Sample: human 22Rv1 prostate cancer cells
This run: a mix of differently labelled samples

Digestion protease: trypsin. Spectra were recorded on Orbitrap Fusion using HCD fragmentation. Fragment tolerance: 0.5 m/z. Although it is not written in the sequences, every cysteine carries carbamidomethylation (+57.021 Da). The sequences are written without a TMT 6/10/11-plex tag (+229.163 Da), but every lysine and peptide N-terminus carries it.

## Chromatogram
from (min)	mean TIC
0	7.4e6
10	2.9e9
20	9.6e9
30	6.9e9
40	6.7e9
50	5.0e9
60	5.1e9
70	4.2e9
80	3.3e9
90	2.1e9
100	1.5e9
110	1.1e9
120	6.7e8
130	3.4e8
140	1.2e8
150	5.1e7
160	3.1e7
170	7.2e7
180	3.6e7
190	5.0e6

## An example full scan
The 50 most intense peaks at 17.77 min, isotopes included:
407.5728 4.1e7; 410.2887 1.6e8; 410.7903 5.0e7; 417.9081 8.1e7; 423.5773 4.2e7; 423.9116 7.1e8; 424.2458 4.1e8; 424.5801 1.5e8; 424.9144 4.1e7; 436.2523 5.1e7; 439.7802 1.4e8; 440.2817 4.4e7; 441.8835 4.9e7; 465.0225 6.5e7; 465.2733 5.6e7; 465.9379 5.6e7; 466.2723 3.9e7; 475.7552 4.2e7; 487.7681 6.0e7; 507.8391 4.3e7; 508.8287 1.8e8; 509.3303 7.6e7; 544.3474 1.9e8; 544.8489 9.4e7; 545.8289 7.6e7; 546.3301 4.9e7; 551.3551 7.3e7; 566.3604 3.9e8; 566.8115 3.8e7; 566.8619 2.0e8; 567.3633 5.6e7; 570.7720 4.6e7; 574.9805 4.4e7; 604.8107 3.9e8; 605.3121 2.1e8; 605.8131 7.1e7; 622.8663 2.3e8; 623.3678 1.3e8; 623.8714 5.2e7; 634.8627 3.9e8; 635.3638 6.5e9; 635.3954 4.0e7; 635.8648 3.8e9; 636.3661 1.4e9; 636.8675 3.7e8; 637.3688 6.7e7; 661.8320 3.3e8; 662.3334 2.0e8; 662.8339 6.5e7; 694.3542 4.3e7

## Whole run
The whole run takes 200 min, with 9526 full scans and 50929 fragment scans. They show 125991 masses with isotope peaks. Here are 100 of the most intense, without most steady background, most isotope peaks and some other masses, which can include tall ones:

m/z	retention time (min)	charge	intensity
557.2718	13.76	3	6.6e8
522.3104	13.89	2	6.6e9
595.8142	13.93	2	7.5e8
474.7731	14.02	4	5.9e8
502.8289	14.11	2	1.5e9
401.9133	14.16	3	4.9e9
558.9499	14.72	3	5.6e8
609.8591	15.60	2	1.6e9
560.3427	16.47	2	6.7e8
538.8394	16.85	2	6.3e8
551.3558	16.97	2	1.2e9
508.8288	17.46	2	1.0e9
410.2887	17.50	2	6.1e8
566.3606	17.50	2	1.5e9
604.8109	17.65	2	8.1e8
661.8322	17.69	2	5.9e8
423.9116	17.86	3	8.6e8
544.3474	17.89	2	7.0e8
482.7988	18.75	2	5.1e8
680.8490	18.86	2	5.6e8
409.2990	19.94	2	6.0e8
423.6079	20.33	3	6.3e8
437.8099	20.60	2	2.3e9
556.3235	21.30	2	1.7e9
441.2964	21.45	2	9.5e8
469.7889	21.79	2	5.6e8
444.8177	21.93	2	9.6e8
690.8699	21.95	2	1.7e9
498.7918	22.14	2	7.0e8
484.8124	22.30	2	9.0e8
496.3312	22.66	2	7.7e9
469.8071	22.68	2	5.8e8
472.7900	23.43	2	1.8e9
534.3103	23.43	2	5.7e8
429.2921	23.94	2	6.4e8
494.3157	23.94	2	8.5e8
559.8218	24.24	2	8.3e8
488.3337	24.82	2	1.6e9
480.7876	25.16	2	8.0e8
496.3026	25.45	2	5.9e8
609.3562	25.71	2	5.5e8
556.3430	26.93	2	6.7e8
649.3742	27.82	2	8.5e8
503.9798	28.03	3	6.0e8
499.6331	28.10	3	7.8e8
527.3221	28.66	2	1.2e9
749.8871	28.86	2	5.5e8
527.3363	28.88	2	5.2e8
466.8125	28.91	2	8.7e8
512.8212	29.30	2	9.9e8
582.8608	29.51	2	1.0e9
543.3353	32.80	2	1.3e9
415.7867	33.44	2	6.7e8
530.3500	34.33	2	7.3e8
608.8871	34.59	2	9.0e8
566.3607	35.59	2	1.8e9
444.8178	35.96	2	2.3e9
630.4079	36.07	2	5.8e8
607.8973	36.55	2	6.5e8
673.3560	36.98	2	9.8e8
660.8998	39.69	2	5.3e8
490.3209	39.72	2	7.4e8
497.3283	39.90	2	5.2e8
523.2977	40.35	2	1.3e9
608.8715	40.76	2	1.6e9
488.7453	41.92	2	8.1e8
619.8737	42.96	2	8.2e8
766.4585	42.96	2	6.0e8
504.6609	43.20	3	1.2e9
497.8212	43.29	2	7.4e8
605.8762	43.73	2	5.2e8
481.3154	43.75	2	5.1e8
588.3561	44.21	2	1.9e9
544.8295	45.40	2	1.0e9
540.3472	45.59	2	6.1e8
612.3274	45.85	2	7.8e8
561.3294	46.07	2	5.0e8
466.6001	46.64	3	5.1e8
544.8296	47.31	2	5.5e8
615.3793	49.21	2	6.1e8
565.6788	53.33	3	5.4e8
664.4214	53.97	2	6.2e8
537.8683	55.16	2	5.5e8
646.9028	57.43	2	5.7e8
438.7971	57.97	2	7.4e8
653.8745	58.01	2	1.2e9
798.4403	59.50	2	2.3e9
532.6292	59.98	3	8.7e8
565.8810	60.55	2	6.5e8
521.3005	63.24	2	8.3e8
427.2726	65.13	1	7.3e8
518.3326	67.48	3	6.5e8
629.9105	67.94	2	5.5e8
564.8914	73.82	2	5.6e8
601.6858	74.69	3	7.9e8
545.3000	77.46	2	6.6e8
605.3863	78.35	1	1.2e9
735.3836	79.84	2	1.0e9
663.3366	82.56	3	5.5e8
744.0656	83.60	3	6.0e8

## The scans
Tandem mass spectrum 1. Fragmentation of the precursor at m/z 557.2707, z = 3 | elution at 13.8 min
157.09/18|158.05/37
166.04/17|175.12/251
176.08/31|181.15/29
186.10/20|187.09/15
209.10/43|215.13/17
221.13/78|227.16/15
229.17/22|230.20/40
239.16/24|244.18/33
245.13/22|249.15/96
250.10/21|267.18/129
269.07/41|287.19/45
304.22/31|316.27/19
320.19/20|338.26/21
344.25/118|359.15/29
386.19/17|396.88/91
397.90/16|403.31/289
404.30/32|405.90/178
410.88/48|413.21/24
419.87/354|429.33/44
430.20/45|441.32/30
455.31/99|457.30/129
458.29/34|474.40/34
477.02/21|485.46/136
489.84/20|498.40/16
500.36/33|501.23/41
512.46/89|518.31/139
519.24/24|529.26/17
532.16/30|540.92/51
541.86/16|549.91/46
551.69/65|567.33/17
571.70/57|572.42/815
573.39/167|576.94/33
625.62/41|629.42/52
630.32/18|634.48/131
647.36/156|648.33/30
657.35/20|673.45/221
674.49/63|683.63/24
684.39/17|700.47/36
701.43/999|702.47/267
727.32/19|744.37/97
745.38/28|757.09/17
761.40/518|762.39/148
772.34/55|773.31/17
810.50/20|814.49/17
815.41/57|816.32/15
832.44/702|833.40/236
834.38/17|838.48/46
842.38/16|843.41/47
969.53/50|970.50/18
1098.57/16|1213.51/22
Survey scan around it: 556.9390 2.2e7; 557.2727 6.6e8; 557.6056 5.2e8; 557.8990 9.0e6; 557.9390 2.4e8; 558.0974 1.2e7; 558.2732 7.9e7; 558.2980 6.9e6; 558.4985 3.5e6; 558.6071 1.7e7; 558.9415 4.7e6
Possible sequences:
  NIDEHANEDVER, 99%
Protein: Ras-related protein Rab-10 (RAB10, P61026)
Fragment assignments: y1 175.12 | y2-NH3 287.19 | y2 304.22 | b1 344.25 | y3 403.31 | y3 isotope 404.30 | b5++ 419.87 | a2 429.33 | b6++ 455.31 | b2 457.30 | b2 isotope 458.29 | y8++ 485.46 | y4-H2O 500.36 | y4-NH3 501.23 | b7++ 512.46 | y4 518.31 | y4 isotope 519.24 | y9++ 549.91 | b3 572.42 | b3 isotope 573.39 | b8++ 576.94 | y5-H2O 629.42 | y5-H2O isotope 630.32 | b9++ 634.48 | y5 647.36 | y5 isotope 648.33 | a4 673.45 | b4 701.43 | b4 isotope 702.47 | y6-NH3 744.37 | y6-NH3 isotope 745.38 | y6 761.40 | y6 isotope 762.39 | y7-NH3 815.41 | y7-NH3 isotope 816.32 | y7 832.44 | y7 isotope 833.40 | b5 838.48 | y8 969.53 | y8 isotope 970.50 | y9 1098.57 | y10 1213.51

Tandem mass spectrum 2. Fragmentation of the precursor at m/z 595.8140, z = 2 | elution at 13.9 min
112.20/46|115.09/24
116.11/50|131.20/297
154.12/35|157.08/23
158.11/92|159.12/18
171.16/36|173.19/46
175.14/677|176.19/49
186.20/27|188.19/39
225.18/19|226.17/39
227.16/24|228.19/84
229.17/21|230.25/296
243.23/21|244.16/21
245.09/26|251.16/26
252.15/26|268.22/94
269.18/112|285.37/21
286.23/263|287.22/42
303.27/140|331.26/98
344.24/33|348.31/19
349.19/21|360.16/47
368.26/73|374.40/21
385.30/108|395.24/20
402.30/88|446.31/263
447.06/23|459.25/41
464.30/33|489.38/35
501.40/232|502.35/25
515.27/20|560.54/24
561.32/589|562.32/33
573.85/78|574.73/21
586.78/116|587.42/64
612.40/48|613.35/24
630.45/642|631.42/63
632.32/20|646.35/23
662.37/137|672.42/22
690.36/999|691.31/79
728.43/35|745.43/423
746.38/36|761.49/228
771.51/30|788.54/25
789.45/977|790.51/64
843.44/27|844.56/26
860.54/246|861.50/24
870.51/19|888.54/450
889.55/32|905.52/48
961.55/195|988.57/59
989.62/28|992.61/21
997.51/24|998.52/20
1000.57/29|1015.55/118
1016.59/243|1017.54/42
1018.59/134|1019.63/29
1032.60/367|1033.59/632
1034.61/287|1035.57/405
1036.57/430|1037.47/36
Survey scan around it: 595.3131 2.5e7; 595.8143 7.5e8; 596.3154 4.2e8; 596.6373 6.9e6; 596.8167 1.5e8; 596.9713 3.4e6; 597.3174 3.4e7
Possible sequences:
  TDDEVVQR, 99%
Protein: Endoplasmin (HSP90B1, P14625)
Fragment assignments: y1-NH3 158.11 | y1 175.14 | y2-NH3 286.23 | y2 or a1 303.27 | b1 331.26 | y3-NH3 385.30 | y3 402.30 | b2 446.31 | y4 501.40 | y4 isotope 502.35 | b3 561.32 | b3 isotope 562.32 | parent-H2O++ 586.78 | y5-H2O 612.40 | y5 630.45 | y5 isotope 631.42 | a4 662.37 | b4-H2O 672.42 | b4 690.36 | b4 isotope 691.31 | y6-NH3 728.43 | y6 745.43 | y6 isotope 746.38 | a5 761.49 | b5-H2O 771.51 | b5 789.45 | b5 isotope 790.51 | y7-NH3 843.44 | y7 860.54 | y7 isotope 861.50 | b6-H2O 870.51 | b6 888.54 | b6 isotope 889.55 | a7 988.57 | b7 1016.59 | b7 isotope 1017.54

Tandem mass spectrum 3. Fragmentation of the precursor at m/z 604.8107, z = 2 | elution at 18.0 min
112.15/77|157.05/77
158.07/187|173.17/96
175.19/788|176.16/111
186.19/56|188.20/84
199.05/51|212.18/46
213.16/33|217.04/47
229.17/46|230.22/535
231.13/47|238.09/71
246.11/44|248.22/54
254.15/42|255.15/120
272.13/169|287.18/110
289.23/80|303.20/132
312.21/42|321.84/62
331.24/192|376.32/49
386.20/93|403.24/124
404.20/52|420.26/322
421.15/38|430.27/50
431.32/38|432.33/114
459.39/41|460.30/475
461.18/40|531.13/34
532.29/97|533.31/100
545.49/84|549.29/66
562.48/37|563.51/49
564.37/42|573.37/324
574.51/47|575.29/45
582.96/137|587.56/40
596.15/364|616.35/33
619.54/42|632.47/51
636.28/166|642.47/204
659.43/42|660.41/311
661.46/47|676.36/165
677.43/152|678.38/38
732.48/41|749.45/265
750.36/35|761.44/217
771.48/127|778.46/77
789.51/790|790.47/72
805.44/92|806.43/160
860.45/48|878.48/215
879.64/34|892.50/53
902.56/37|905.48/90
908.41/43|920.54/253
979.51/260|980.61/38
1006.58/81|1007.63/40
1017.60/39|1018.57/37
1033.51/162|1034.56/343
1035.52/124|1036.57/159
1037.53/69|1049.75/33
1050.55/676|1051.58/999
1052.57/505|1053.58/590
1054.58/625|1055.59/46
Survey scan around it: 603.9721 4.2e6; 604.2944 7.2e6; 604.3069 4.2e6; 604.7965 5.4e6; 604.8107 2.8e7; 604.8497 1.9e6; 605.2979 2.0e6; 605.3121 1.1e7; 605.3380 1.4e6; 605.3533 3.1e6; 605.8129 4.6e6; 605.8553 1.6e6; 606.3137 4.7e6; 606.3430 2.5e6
Possible sequences:
  TEISEMNR, 99%
Protein: Keratin, type II cytoskeletal 8 (KRT8, P05787) (or a close relative)
Fragment assignments: y1-NH3 158.07 | y1 175.19 | y2-NH3 272.13 | y2 289.23 | a1 303.20 | b1 331.24 | y3-NH3 403.24 | y3 420.26 | y3 isotope 421.15 | a2 432.33 | b2 460.30 | b2 isotope 461.18 | y4-NH3 532.29 | a3 545.49 | y4 549.29 | b3 573.37 | b3 isotope 574.51 | parent-H2O++ 596.15 | a4 632.47 | y5 636.28 | b4-H2O 642.47 | b4 660.41 | b4 isotope 661.46 | y6-NH3 732.48 | y6 749.45 | y6 isotope 750.36 | a5 761.44 | b5-H2O 771.48 | b5 789.51 | b5 isotope 790.47 | y7-H2O 860.45 | y7 878.48 | y7 isotope 879.64 | a6 892.50 | b6-H2O 902.56 | b6 920.54 | a7 1006.58 | b7-NH3 1017.60 | b7 1034.56 | b7 isotope 1035.52

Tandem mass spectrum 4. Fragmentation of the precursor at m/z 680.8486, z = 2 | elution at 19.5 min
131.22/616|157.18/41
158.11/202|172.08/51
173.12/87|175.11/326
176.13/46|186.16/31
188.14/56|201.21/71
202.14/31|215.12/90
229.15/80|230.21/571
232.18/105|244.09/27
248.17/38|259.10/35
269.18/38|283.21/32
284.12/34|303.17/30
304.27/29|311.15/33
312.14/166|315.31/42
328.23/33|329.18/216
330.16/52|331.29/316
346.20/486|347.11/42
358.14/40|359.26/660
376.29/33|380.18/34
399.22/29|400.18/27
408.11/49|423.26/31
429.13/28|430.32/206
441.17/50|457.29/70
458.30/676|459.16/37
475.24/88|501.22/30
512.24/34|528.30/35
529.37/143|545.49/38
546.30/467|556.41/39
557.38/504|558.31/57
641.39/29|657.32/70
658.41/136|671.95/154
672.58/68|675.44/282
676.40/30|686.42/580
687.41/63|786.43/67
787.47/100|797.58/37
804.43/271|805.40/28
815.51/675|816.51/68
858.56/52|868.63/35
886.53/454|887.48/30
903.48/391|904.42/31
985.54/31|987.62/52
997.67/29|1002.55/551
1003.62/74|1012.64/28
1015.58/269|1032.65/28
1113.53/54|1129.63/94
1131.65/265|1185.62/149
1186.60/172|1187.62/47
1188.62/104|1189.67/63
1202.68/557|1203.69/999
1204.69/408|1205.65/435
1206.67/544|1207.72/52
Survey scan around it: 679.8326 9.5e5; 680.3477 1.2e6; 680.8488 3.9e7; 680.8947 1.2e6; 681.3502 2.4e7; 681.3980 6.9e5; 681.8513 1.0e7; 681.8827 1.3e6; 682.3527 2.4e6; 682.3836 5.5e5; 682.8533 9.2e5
Possible sequences:
  EVVEEAENGR, 99%
Protein: Prothymosin alpha (PTMA, P06454)
Fragment assignments: y1-H2O 157.18 | y1-NH3 158.11 | y1 175.11 | y2-NH3 215.12 | y2 232.18 | y3-H2O 328.23 | y3-NH3 or y6-H2O++ 329.18 | a1 331.29 | y3 346.20 | b1 359.26 | a2 430.32 | y4-H2O 457.29 | b2 458.30 | b2 isotope 459.16 | y4 475.24 | y5-H2O 528.30 | a3 529.37 | y5 546.30 | b3 557.38 | b3 isotope 558.31 | y6-H2O 657.32 | a4 658.41 | parent-H2O++ 671.95 | y6 675.44 | y6 isotope 676.40 | b4 686.42 | b4 isotope 687.41 | y7-H2O 786.43 | a5 or y7-NH3 787.47 | y7 804.43 | y7 isotope 805.40 | b5 815.51 | b5 isotope 816.51 | a6 858.56 | b6 886.53 | b6 isotope 887.48 | y8 903.48 | y8 isotope 904.42 | y9-NH3 985.54 | a7 987.62 | y9 1002.55 | y9 isotope 1003.62 | b7 1015.58 | b8 1129.63 | b9 1186.60 | b9 isotope 1187.62

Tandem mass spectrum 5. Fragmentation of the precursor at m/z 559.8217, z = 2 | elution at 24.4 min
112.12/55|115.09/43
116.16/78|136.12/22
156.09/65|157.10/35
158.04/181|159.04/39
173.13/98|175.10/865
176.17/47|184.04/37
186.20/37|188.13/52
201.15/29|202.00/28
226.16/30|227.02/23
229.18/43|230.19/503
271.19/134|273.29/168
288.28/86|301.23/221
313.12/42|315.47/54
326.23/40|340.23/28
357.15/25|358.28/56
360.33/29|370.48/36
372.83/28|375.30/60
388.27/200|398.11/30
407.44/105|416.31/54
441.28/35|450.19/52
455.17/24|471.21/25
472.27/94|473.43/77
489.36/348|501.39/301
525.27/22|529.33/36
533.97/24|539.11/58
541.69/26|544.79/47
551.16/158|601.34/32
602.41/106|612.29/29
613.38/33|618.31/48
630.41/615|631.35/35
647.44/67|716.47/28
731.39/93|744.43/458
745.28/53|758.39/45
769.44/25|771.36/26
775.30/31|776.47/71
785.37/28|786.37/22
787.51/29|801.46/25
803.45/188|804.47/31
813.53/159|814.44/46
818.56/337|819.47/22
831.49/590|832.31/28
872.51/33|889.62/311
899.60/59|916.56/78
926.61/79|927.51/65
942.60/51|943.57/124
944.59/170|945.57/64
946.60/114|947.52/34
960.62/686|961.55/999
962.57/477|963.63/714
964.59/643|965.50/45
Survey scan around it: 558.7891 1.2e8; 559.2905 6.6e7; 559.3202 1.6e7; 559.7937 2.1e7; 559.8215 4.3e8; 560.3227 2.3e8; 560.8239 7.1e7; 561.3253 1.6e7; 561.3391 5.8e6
Possible sequences:
  ASLENSLR, 99%
Protein: Keratin, type I cytoskeletal 18 (KRT18, P05783) (or a close relative)
Fragment assignments: y1-NH3 158.04 | y1 175.10 | y2-NH3 271.19 | a1 273.29 | y2 288.28 | b1 301.23 | y3-NH3 358.28 | a2 360.33 | y3 375.30 | b2 388.27 | y4-NH3 472.27 | y4 489.36 | b3 501.39 | parent-H2O++ 551.16 | y5-NH3 601.34 | a4 602.41 | y5 618.31 | b4 630.41 | b4 isotope 631.35 | a5 716.47 | y6 731.39 | b5 744.43 | b5 isotope 745.28 | y7-NH3 801.46 | a6 803.45 | b6-H2O 813.53 | y7 818.56 | y7 isotope 819.47 | b6 831.49 | b6 isotope 832.31 | b7-H2O 926.61 | b7 944.59 | b7 isotope 945.57

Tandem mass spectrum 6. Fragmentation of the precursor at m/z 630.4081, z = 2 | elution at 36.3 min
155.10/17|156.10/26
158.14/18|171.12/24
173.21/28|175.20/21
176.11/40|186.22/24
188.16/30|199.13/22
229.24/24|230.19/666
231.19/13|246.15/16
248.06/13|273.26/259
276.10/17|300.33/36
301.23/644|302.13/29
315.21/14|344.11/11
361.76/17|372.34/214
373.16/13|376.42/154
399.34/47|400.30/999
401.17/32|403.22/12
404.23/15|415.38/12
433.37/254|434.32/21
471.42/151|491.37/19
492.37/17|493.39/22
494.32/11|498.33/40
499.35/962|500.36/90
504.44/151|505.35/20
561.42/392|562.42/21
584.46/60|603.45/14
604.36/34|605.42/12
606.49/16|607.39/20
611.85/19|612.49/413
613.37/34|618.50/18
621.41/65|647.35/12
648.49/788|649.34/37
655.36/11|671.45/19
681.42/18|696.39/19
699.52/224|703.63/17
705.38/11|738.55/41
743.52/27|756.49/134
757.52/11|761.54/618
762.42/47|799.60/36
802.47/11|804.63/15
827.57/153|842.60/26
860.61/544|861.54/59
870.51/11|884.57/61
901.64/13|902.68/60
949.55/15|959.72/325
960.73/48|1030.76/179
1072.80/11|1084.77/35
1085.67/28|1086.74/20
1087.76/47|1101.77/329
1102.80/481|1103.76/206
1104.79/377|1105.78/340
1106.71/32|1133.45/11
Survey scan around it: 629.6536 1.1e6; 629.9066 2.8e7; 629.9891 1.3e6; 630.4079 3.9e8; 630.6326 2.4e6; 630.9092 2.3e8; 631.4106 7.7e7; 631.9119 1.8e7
Possible sequences:
  AVVISGAGK, 99%
Protein: Delta(3,5)-Delta(2,4)-dienoyl-CoA isomerase, mitochondrial (ECH1, Q13011)
Fragment assignments: a1 273.26 | b1 301.23 | a2 372.34 | y1 376.42 | b2 400.30 | b2 isotope 401.17 | y2 433.37 | y2 isotope 434.32 | a3 471.42 | b3 499.35 | b3 isotope 500.36 | y3 504.44 | y3 isotope 505.35 | y4 561.42 | y4 isotope 562.42 | a4 584.46 | b4 612.49 | b4 isotope 613.37 | y5 648.49 | y5 isotope 649.34 | b5 699.52 | b6-H2O 738.55 | y6-H2O 743.52 | b6 756.49 | b6 isotope 757.52 | y6 761.54 | y6 isotope 762.42 | a7 799.60 | b7 827.57 | y7-H2O 842.60 | y7 860.61 | y7 isotope 861.54 | b8 884.57 | y8 959.72 | y8 isotope 960.73

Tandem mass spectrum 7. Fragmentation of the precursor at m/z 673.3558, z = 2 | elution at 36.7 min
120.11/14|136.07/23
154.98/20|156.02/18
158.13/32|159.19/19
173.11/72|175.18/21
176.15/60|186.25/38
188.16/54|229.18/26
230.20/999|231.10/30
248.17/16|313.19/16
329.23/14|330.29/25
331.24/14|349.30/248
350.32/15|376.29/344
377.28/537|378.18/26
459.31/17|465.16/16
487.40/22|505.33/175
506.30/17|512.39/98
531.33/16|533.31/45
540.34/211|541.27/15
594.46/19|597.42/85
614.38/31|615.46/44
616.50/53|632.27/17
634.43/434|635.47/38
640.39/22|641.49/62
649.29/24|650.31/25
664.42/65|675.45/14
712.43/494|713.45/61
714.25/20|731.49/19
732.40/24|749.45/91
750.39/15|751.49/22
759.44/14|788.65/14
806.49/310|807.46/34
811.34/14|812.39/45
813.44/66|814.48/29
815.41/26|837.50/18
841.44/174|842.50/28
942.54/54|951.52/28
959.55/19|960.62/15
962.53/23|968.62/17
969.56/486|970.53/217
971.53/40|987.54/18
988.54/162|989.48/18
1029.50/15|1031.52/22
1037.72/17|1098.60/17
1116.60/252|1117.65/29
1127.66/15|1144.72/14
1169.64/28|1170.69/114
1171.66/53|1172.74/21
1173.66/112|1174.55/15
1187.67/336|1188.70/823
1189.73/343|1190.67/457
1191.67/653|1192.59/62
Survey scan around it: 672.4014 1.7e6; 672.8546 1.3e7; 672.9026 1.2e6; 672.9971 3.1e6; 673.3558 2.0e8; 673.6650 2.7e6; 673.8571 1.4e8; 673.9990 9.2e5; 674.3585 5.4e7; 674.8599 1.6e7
Possible sequences:
  FYGDEEK, 99%
Protein: Calreticulin (CALR, P27797)
Fragment assignments: imm. Y 136.07 | a1 349.30 | y1 376.29 | b1 377.28 | b1 isotope 378.18 | y2-H2O 487.40 | y2 505.33 | y2 isotope 506.30 | a2 512.39 | b2 540.34 | b2 isotope 541.27 | b3 597.42 | y3-H2O 616.50 | y3 634.43 | y3 isotope 635.47 | parent-H2O++ 664.42 | b4 712.43 | b4 isotope 713.45 | y4-NH3 732.40 | y4 749.45 | y4 isotope 750.39 | y5 806.49 | y5 isotope 807.46 | a5 813.44 | b5 841.44 | b5 isotope 842.50 | a6 942.54 | y6-H2O 951.52 | y6 969.56 | b6 970.53 | b6 isotope 971.53

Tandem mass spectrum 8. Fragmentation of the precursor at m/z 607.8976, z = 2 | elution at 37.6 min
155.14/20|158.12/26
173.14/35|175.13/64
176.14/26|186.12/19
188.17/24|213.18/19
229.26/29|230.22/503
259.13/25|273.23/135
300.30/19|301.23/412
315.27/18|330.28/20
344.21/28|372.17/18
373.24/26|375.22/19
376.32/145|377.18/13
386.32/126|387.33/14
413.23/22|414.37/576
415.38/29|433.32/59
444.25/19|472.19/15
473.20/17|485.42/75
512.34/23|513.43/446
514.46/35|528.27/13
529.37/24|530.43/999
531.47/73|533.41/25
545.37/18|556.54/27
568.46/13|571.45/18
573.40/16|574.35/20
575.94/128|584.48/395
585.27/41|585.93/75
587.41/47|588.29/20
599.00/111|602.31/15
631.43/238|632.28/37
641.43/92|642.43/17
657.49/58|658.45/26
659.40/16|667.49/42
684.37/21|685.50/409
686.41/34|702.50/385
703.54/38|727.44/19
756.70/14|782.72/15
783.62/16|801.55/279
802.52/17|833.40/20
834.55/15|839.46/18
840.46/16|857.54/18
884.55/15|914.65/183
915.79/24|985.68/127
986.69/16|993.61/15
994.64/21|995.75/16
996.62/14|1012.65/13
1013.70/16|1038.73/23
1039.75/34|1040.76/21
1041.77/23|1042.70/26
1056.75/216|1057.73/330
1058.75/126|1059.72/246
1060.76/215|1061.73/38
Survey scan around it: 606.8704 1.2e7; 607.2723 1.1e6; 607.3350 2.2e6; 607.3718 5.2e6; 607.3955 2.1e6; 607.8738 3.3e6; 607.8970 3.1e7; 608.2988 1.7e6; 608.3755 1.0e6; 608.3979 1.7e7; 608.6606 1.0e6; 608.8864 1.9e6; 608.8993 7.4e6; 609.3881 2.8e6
Possible sequences:
  ALVATPGK, 99%
Protein: Nucleolin (NCL, P19338)
Fragment assignments: a1 273.23 | b1 301.23 | y1 376.32 | y1 isotope 377.18 | a2 386.32 | b2 414.37 | y2 433.32 | a3 485.42 | y3-H2O 512.34 | b3 513.43 | b3 isotope 514.46 | y3 530.43 | y3 isotope 531.47 | b4 584.48 | parent-H2O++ 599.00 | y4 631.43 | y4 isotope 632.28 | a5 657.49 | b5-H2O 667.49 | b5 685.50 | b5 isotope 686.41 | y5 702.50 | y5 isotope 703.54 | y6 801.55 | y6 isotope 802.52 | y7 914.65 | y7 isotope 915.79

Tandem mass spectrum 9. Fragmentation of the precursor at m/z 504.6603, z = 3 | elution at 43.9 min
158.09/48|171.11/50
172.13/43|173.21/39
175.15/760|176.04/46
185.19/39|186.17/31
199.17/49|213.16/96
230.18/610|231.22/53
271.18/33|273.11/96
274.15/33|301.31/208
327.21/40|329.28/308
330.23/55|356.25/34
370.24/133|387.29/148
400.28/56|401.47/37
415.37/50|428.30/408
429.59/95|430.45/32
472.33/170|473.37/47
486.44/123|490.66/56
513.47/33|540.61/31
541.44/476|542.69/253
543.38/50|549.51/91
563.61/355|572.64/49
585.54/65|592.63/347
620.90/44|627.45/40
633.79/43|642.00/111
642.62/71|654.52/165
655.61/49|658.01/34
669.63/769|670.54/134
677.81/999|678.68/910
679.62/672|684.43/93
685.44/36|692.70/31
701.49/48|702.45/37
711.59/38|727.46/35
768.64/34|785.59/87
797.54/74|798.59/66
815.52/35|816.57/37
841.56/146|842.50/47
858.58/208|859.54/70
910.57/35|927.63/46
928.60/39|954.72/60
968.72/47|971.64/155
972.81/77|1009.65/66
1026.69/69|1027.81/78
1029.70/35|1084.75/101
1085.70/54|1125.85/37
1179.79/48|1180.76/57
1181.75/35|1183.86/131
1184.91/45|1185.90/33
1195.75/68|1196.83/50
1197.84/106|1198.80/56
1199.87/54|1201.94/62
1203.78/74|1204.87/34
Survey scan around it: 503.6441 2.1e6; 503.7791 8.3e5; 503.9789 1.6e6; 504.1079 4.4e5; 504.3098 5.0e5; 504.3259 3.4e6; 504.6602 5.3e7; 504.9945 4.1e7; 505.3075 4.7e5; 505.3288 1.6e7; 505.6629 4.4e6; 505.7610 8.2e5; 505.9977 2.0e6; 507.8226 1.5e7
Possible sequences:
  VVLIGGKPDR, 99%
Protein: Heterogeneous nuclear ribonucleoprotein K (HNRNPK, P61978)
Fragment assignments: y1 175.15 | y2-NH3 273.11 | a1 301.31 | b1 329.28 | y3-NH3 370.24 | y3 387.29 | b2 428.30 | y6++ 429.59 | y7++ 486.44 | a3 513.47 | b3 541.44 | b7++ 563.61 | y9++ 592.63 | b4 654.52 | b4 isotope 655.61 | b9++ 669.63 | b5 711.59 | y4-NH3 727.46 | b6 768.64 | y6-NH3 841.56 | y6-NH3 isotope 842.50 | y6 858.58 | y6 isotope 859.54 | y7 971.64 | y7 isotope 972.81 | y8 1084.75 | y8 isotope 1085.70 | b7 1125.85 | y9 1183.86 | y9 isotope 1184.91

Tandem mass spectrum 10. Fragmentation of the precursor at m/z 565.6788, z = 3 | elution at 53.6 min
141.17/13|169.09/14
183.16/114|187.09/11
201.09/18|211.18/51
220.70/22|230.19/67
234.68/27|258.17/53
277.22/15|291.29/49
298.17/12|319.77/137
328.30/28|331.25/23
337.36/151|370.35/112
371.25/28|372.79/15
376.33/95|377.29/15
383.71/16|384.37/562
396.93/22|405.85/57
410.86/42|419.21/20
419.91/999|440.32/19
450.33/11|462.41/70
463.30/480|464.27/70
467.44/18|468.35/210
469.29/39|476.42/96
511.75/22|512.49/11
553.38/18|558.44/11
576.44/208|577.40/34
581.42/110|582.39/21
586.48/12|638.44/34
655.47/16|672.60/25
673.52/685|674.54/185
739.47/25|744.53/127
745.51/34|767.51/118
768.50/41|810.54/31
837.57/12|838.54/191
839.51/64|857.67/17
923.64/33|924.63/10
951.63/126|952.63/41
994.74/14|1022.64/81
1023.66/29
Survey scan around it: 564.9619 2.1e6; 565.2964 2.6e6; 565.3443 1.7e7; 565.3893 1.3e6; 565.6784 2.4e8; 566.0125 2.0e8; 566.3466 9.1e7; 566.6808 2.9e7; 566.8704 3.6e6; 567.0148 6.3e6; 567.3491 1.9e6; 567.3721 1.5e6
Possible sequences:
  THLGEALAPLSK, 99%
Protein: Neurosecretory protein VGF (VGF, O15240)
Fragment assignments: b2++ 234.68 | b3++ 291.29 | b4++ 319.77 | b1 331.25 | y4++ 337.36 | y1 376.33 | y1 isotope 377.29 | b5++ 384.37 | b6-H2O++ 410.86 | b6++ 419.91 | y2 463.30 | y2 isotope 464.27 | b2 468.35 | b2 isotope 469.29 | b7++ 476.42 | y3 576.44 | y3 isotope 577.40 | b3 581.42 | b3 isotope 582.39 | b4 638.44 | y4 673.52 | y4 isotope 674.54 | a5 739.47 | y5 744.53 | y5 isotope 745.51 | b5 767.51 | b5 isotope 768.50 | b6 838.54 | b6 isotope 839.51 | b7 951.63 | b7 isotope 952.63 | b8 1022.64 | b8 isotope 1023.66

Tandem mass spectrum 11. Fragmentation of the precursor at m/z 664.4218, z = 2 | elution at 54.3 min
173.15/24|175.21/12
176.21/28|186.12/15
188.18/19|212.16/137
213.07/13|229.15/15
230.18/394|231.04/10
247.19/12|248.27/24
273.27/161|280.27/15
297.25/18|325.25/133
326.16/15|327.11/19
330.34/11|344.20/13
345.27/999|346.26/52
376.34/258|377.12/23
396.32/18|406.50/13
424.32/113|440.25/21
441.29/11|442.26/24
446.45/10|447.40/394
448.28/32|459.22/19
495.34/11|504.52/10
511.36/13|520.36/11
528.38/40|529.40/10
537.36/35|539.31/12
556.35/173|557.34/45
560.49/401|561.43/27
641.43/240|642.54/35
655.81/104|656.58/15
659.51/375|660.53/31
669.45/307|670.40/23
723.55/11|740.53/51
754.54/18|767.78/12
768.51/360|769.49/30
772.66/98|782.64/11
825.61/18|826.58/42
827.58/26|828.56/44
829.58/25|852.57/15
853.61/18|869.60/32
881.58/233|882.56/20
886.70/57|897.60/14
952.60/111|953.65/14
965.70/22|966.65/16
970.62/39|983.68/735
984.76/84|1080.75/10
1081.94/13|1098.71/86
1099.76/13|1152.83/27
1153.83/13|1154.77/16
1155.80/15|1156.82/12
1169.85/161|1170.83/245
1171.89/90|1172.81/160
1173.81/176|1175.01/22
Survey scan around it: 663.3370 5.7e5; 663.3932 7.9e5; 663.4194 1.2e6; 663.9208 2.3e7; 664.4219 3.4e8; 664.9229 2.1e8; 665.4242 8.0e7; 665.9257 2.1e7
Possible sequences:
  DPNIVIAK, 99%
Protein: Protein disulfide-isomerase A3 (PDIA3, P30101)
Fragment assignments: b1 345.27 | y1 376.34 | b2-H2O 424.32 | b2 442.26 | y2 447.40 | y2 isotope 448.28 | a3 528.38 | b3 556.35 | b3 isotope 557.34 | y3 560.49 | y3 isotope 561.43 | a4 or y4-H2O 641.43 | parent-H2O++ 655.81 | y4 659.51 | y4 isotope 660.53 | b4 669.45 | b4 isotope 670.40 | a5 740.53 | b5 768.51 | b5 isotope 769.49 | y5 772.66 | y6-NH3 869.60 | b6 881.58 | b6 isotope 882.56 | y6 886.70 | b7 952.60 | b7 isotope 953.65 | y7-H2O 965.70 | y7 983.68 | y7 isotope 984.76

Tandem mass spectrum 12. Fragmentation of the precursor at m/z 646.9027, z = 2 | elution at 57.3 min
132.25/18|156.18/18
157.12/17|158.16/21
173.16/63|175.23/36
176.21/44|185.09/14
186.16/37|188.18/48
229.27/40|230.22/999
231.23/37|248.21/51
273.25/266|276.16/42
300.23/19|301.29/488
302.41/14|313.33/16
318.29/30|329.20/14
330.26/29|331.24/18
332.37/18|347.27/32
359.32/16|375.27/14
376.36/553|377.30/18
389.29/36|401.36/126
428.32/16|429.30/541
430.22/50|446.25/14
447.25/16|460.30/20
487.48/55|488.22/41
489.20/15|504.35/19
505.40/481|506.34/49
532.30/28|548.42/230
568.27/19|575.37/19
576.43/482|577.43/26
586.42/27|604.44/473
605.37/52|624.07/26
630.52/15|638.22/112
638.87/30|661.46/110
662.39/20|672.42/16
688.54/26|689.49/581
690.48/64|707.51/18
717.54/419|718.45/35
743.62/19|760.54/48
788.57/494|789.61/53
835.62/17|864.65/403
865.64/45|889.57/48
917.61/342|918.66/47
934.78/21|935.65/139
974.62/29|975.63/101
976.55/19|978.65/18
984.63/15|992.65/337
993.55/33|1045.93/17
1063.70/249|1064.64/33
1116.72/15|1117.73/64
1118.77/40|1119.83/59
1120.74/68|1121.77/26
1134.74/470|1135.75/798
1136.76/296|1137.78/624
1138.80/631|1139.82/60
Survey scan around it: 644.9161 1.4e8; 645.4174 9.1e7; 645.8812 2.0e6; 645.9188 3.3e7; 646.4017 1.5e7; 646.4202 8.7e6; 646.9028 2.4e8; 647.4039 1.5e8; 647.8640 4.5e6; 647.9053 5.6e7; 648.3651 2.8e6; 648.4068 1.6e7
Possible sequences:
  AQFLVEK, 99%
Protein: Prohibitin-2 (PHB2, Q99623)
Fragment assignments: a1 273.25 | b1 301.29 | y1 376.36 | y1 isotope 377.30 | a2 401.36 | b2 429.30 | b2 isotope 430.22 | y2-H2O 487.48 | y2 505.40 | y2 isotope 506.34 | a3 548.42 | b3 576.43 | b3 isotope 577.43 | y3-H2O 586.42 | y3 604.44 | y3 isotope 605.37 | parent-H2O++ 638.22 | a4 661.46 | b4 689.49 | b4 isotope 690.48 | y4 717.54 | y4 isotope 718.45 | a5 760.54 | b5 788.57 | b5 isotope 789.61 | y5 864.65 | y5 isotope 865.64 | a6 889.57 | b6 917.61 | b6 isotope 918.66 | y6-H2O 974.62 | y6-NH3 975.63 | y6-NH3 isotope 976.55 | y6 992.65 | y6 isotope 993.55

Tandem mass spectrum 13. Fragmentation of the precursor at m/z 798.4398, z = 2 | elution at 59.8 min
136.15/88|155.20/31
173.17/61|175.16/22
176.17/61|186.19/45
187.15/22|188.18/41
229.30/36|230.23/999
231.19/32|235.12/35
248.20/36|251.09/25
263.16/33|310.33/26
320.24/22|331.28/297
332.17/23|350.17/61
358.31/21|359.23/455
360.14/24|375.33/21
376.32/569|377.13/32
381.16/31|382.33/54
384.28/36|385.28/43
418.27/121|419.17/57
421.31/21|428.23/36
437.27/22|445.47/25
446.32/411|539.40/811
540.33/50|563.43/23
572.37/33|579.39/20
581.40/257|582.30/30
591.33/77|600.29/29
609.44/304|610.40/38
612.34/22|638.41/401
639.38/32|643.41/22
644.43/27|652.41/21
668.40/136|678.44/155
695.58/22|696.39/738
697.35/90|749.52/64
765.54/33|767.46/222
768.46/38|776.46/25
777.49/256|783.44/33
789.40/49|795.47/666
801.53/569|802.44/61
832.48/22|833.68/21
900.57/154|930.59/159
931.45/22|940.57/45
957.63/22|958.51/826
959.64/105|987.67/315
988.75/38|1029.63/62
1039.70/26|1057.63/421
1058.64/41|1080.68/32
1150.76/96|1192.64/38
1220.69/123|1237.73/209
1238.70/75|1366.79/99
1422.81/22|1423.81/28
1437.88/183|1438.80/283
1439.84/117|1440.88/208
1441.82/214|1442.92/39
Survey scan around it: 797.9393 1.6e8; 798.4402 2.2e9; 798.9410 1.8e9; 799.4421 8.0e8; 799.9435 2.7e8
Possible sequences:
  ESYSVYVYK, 99%
Protein: Histone H2B type 1-D (H2BC5, P58876) (or a close relative)
Fragment assignments: imm. Y 136.15 | a1 331.28 | y1-H2O 358.31 | b1 359.23 | b1 isotope 360.14 | y1 376.32 | y1 isotope 377.13 | a2 418.27 | b2-H2O 428.23 | b2 446.32 | y2 539.40 | y2 isotope 540.33 | a3 581.40 | b3-H2O 591.33 | b3 609.44 | b3 isotope 610.40 | y3 638.41 | y3 isotope 639.38 | a4 668.40 | b4-H2O 678.44 | b4 696.39 | b4 isotope 697.35 | a5 767.46 | b5-H2O 777.49 | b5 795.47 | y4 801.53 | y4 isotope 802.44 | y5 900.57 | a6 930.59 | b6-H2O 940.57 | b6 958.51 | b6 isotope 959.64 | y6 987.67 | y6 isotope 988.75 | a7 1029.63 | b7 1057.63 | b7 isotope 1058.64 | y7 1150.76 | a8 1192.64 | b8 1220.69 | y8 1237.73 | y8 isotope 1238.70

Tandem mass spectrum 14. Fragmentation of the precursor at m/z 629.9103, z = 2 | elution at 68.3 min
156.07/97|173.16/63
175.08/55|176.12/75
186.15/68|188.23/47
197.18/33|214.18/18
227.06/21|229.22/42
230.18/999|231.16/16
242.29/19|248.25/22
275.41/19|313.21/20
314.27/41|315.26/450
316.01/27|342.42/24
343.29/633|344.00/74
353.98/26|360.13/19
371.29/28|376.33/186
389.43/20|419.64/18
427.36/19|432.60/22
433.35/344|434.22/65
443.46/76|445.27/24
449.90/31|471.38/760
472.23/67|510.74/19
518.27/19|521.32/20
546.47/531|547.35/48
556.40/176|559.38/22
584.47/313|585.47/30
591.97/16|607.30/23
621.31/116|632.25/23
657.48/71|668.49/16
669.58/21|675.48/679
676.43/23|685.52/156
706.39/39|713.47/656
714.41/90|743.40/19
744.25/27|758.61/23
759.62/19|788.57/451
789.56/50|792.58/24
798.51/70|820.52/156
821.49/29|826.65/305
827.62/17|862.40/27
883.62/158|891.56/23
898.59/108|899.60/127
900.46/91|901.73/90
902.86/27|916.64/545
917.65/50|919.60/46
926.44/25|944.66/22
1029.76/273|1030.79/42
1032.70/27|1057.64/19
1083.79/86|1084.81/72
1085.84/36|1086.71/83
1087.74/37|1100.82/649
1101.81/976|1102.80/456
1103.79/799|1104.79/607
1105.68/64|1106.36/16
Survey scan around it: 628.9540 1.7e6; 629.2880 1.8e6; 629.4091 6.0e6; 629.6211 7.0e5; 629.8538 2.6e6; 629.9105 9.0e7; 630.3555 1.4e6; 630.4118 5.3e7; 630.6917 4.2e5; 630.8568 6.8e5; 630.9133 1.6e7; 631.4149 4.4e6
Possible sequences:
  LQIELGK, 50%
  LQIEIGK, 50%
I/L variants: identical fragment masses.
Protein: Lamin-B1 (LMNB1, P20700) (or a close relative)
Fragment assignments for the leading candidate: a1 315.26 | b1 343.29 | y1 376.33 | y2 433.35 | y2 isotope 434.22 | a2 443.46 | b2 471.38 | b2 isotope 472.23 | y3 546.47 | y3 isotope 547.35 | a3 556.40 | b3 584.47 | b3 isotope 585.47 | y4-H2O 657.48 | y4 675.48 | y4 isotope 676.43 | a4 685.52 | b4 713.47 | b4 isotope 714.41 | y5 788.57 | y5 isotope 789.56 | b5 826.65 | b5 isotope 827.62 | b6 883.62 | y6-H2O 898.59 | y6-NH3 899.60 | y6-NH3 isotope 900.46 | y6 916.64 | y6 isotope 917.65

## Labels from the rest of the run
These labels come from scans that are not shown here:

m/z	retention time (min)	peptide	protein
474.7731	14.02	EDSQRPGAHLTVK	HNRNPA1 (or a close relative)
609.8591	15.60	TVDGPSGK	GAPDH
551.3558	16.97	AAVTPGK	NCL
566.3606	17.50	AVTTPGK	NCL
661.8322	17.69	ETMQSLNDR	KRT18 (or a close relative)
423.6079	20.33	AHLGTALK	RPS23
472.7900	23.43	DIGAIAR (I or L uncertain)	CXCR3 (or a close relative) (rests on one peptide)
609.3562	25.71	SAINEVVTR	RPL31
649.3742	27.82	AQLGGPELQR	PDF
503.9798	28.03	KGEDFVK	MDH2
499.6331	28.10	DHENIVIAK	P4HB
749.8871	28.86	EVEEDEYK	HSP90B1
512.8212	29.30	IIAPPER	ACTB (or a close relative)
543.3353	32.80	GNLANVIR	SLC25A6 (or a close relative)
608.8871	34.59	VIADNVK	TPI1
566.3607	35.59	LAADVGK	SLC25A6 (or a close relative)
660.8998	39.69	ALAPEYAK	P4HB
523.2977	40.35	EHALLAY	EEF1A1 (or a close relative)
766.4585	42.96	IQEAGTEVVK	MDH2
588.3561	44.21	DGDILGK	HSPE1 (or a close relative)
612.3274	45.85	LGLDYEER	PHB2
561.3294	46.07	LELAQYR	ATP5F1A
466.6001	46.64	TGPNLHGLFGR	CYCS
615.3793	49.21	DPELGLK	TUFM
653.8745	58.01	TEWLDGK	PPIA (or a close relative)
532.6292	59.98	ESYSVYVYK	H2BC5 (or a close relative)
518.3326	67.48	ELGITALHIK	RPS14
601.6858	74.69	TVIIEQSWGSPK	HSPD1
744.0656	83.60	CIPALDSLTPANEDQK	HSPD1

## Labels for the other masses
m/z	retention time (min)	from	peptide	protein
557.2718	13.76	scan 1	NIDEHANEDVER	RAB10
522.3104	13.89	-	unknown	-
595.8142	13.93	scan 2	TDDEVVQR	HSP90B1
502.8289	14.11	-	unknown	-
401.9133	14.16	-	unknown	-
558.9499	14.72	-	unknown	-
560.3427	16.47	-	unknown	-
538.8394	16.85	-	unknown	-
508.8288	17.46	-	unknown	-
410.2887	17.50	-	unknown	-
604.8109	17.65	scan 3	TEISEMNR	KRT8 (or a close relative)
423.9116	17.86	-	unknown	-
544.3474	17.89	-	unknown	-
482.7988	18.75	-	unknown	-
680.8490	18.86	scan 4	EVVEEAENGR	PTMA
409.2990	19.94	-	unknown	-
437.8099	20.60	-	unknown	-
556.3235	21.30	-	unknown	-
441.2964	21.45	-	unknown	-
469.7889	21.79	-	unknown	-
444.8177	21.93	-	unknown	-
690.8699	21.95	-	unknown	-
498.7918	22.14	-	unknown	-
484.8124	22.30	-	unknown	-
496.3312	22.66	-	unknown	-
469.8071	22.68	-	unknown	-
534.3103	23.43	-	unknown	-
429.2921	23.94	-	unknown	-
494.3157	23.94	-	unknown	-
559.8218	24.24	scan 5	ASLENSLR	KRT18 (or a close relative)
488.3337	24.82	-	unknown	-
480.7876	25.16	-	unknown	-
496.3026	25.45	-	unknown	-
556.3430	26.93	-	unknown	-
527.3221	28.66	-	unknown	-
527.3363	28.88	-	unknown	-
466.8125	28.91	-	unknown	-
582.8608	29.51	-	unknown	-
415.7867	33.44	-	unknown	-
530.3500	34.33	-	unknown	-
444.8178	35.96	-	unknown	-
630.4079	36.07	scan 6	AVVISGAGK	ECH1
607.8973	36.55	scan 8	ALVATPGK	NCL
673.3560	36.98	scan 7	FYGDEEK	CALR
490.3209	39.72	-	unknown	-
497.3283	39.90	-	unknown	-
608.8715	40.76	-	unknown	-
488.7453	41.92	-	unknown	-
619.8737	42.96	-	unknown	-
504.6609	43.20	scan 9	VVLIGGKPDR	HNRNPK
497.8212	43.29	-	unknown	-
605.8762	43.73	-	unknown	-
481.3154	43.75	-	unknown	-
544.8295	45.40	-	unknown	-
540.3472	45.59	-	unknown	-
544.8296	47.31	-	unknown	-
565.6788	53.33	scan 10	THLGEALAPLSK	VGF
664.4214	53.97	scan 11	DPNIVIAK	PDIA3
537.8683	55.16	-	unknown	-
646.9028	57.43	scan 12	AQFLVEK	PHB2
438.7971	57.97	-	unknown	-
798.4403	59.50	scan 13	ESYSVYVYK	H2BC5 (or a close relative)
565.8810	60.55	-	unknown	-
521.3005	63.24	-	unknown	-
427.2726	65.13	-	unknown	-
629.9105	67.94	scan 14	LQIELGK (I or L uncertain)	LMNB1 (or a close relative)
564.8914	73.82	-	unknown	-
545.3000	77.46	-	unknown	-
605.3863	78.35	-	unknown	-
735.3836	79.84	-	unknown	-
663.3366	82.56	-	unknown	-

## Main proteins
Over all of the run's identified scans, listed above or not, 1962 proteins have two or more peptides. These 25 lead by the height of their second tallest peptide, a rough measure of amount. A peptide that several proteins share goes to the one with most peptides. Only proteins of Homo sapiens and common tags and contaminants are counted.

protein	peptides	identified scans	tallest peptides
Glyceraldehyde-3-phosphate dehydrogenase (GAPDH, P04406)	8	152	1.6e9 1.3e9 2.2e8
ADP/ATP translocase 3 (SLC25A6, P12236)	14	30	1.8e9 1.3e9 3.6e8
Nucleolin (NCL, P19338)	15	68	1.5e9 1.2e9 6.5e8
Keratin, type I cytoskeletal 18 (KRT18, P05783)	14	27	8.3e8 8.2e8 5.9e8
Calnexin (CANX, P27824)	9	52	1.3e9 8.1e8 7.9e7
60 kDa heat shock protein, mitochondrial (HSPD1, P10809)	21	86	7.9e8 6.0e8 1.2e8
Malate dehydrogenase, mitochondrial (MDH2, P40926)	11	30	6.0e8 6.0e8 4.9e7
Prohibitin-2 (PHB2, Q99623)	10	26	7.8e8 5.7e8 3.6e8
Endoplasmin (HSP90B1, P14625)	18	131	7.5e8 5.5e8 1.0e8
Protein disulfide-isomerase (P4HB, P07237)	8	10	7.8e8 5.3e8 6.7e7
ATP synthase F(1) complex subunit alpha, mitochondrial (ATP5F1A, P25705)	11	31	1.2e9 5.0e8 3.1e8
Keratin, type II cytoskeletal 8 (KRT8, P05787)	9	26	8.1e8 4.9e8 1.9e8
Peptidyl-prolyl cis-trans isomerase B (PPIB, P23284)	6	12	6.8e8 4.8e8 3.8e6
Small ribosomal subunit protein uS12 (RPS23, P62266)	2	7	6.3e8 4.8e8
Elongation factor Tu, mitochondrial (TUFM, P49411)	5	27	6.1e8 4.5e8 9.3e7
Endoplasmic reticulum chaperone BiP (HSPA5, P11021)	11	57	4.3e8 3.9e8 3.2e8
Heterogeneous nuclear ribonucleoprotein A1 (HNRNPA1, P09651) (or a close relative)	11	23	5.9e8 3.7e8 1.4e8
Lamin-B1 (LMNB1, P20700)	9	32	5.5e8 3.6e8 2.1e7
Heterogeneous nuclear ribonucleoproteins C1/C2 (HNRNPC, P07910)	6	28	4.1e8 3.5e8 9.8e7
Prelamin-A/C (LMNA, P02545)	11	18	4.0e8 3.5e8 9.5e7
Heterogeneous nuclear ribonucleoprotein K (HNRNPK, P61978)	7	15	1.2e9 3.0e8 1.9e7
Ras-related protein Rab-10 (RAB10, P61026)	4	6	6.6e8 3.0e8 1.6e8
Heat shock protein HSP 90-alpha (HSP90AA1, P07900)	14	36	6.9e8 2.9e8 1.7e8
Peroxiredoxin-1 (PRDX1, Q06830)	4	10	3.6e8 2.9e8 7.1e6
Heterogeneous nuclear ribonucleoprotein M (HNRNPM, P52272)	17	51	3.5e8 2.6e8 1.4e8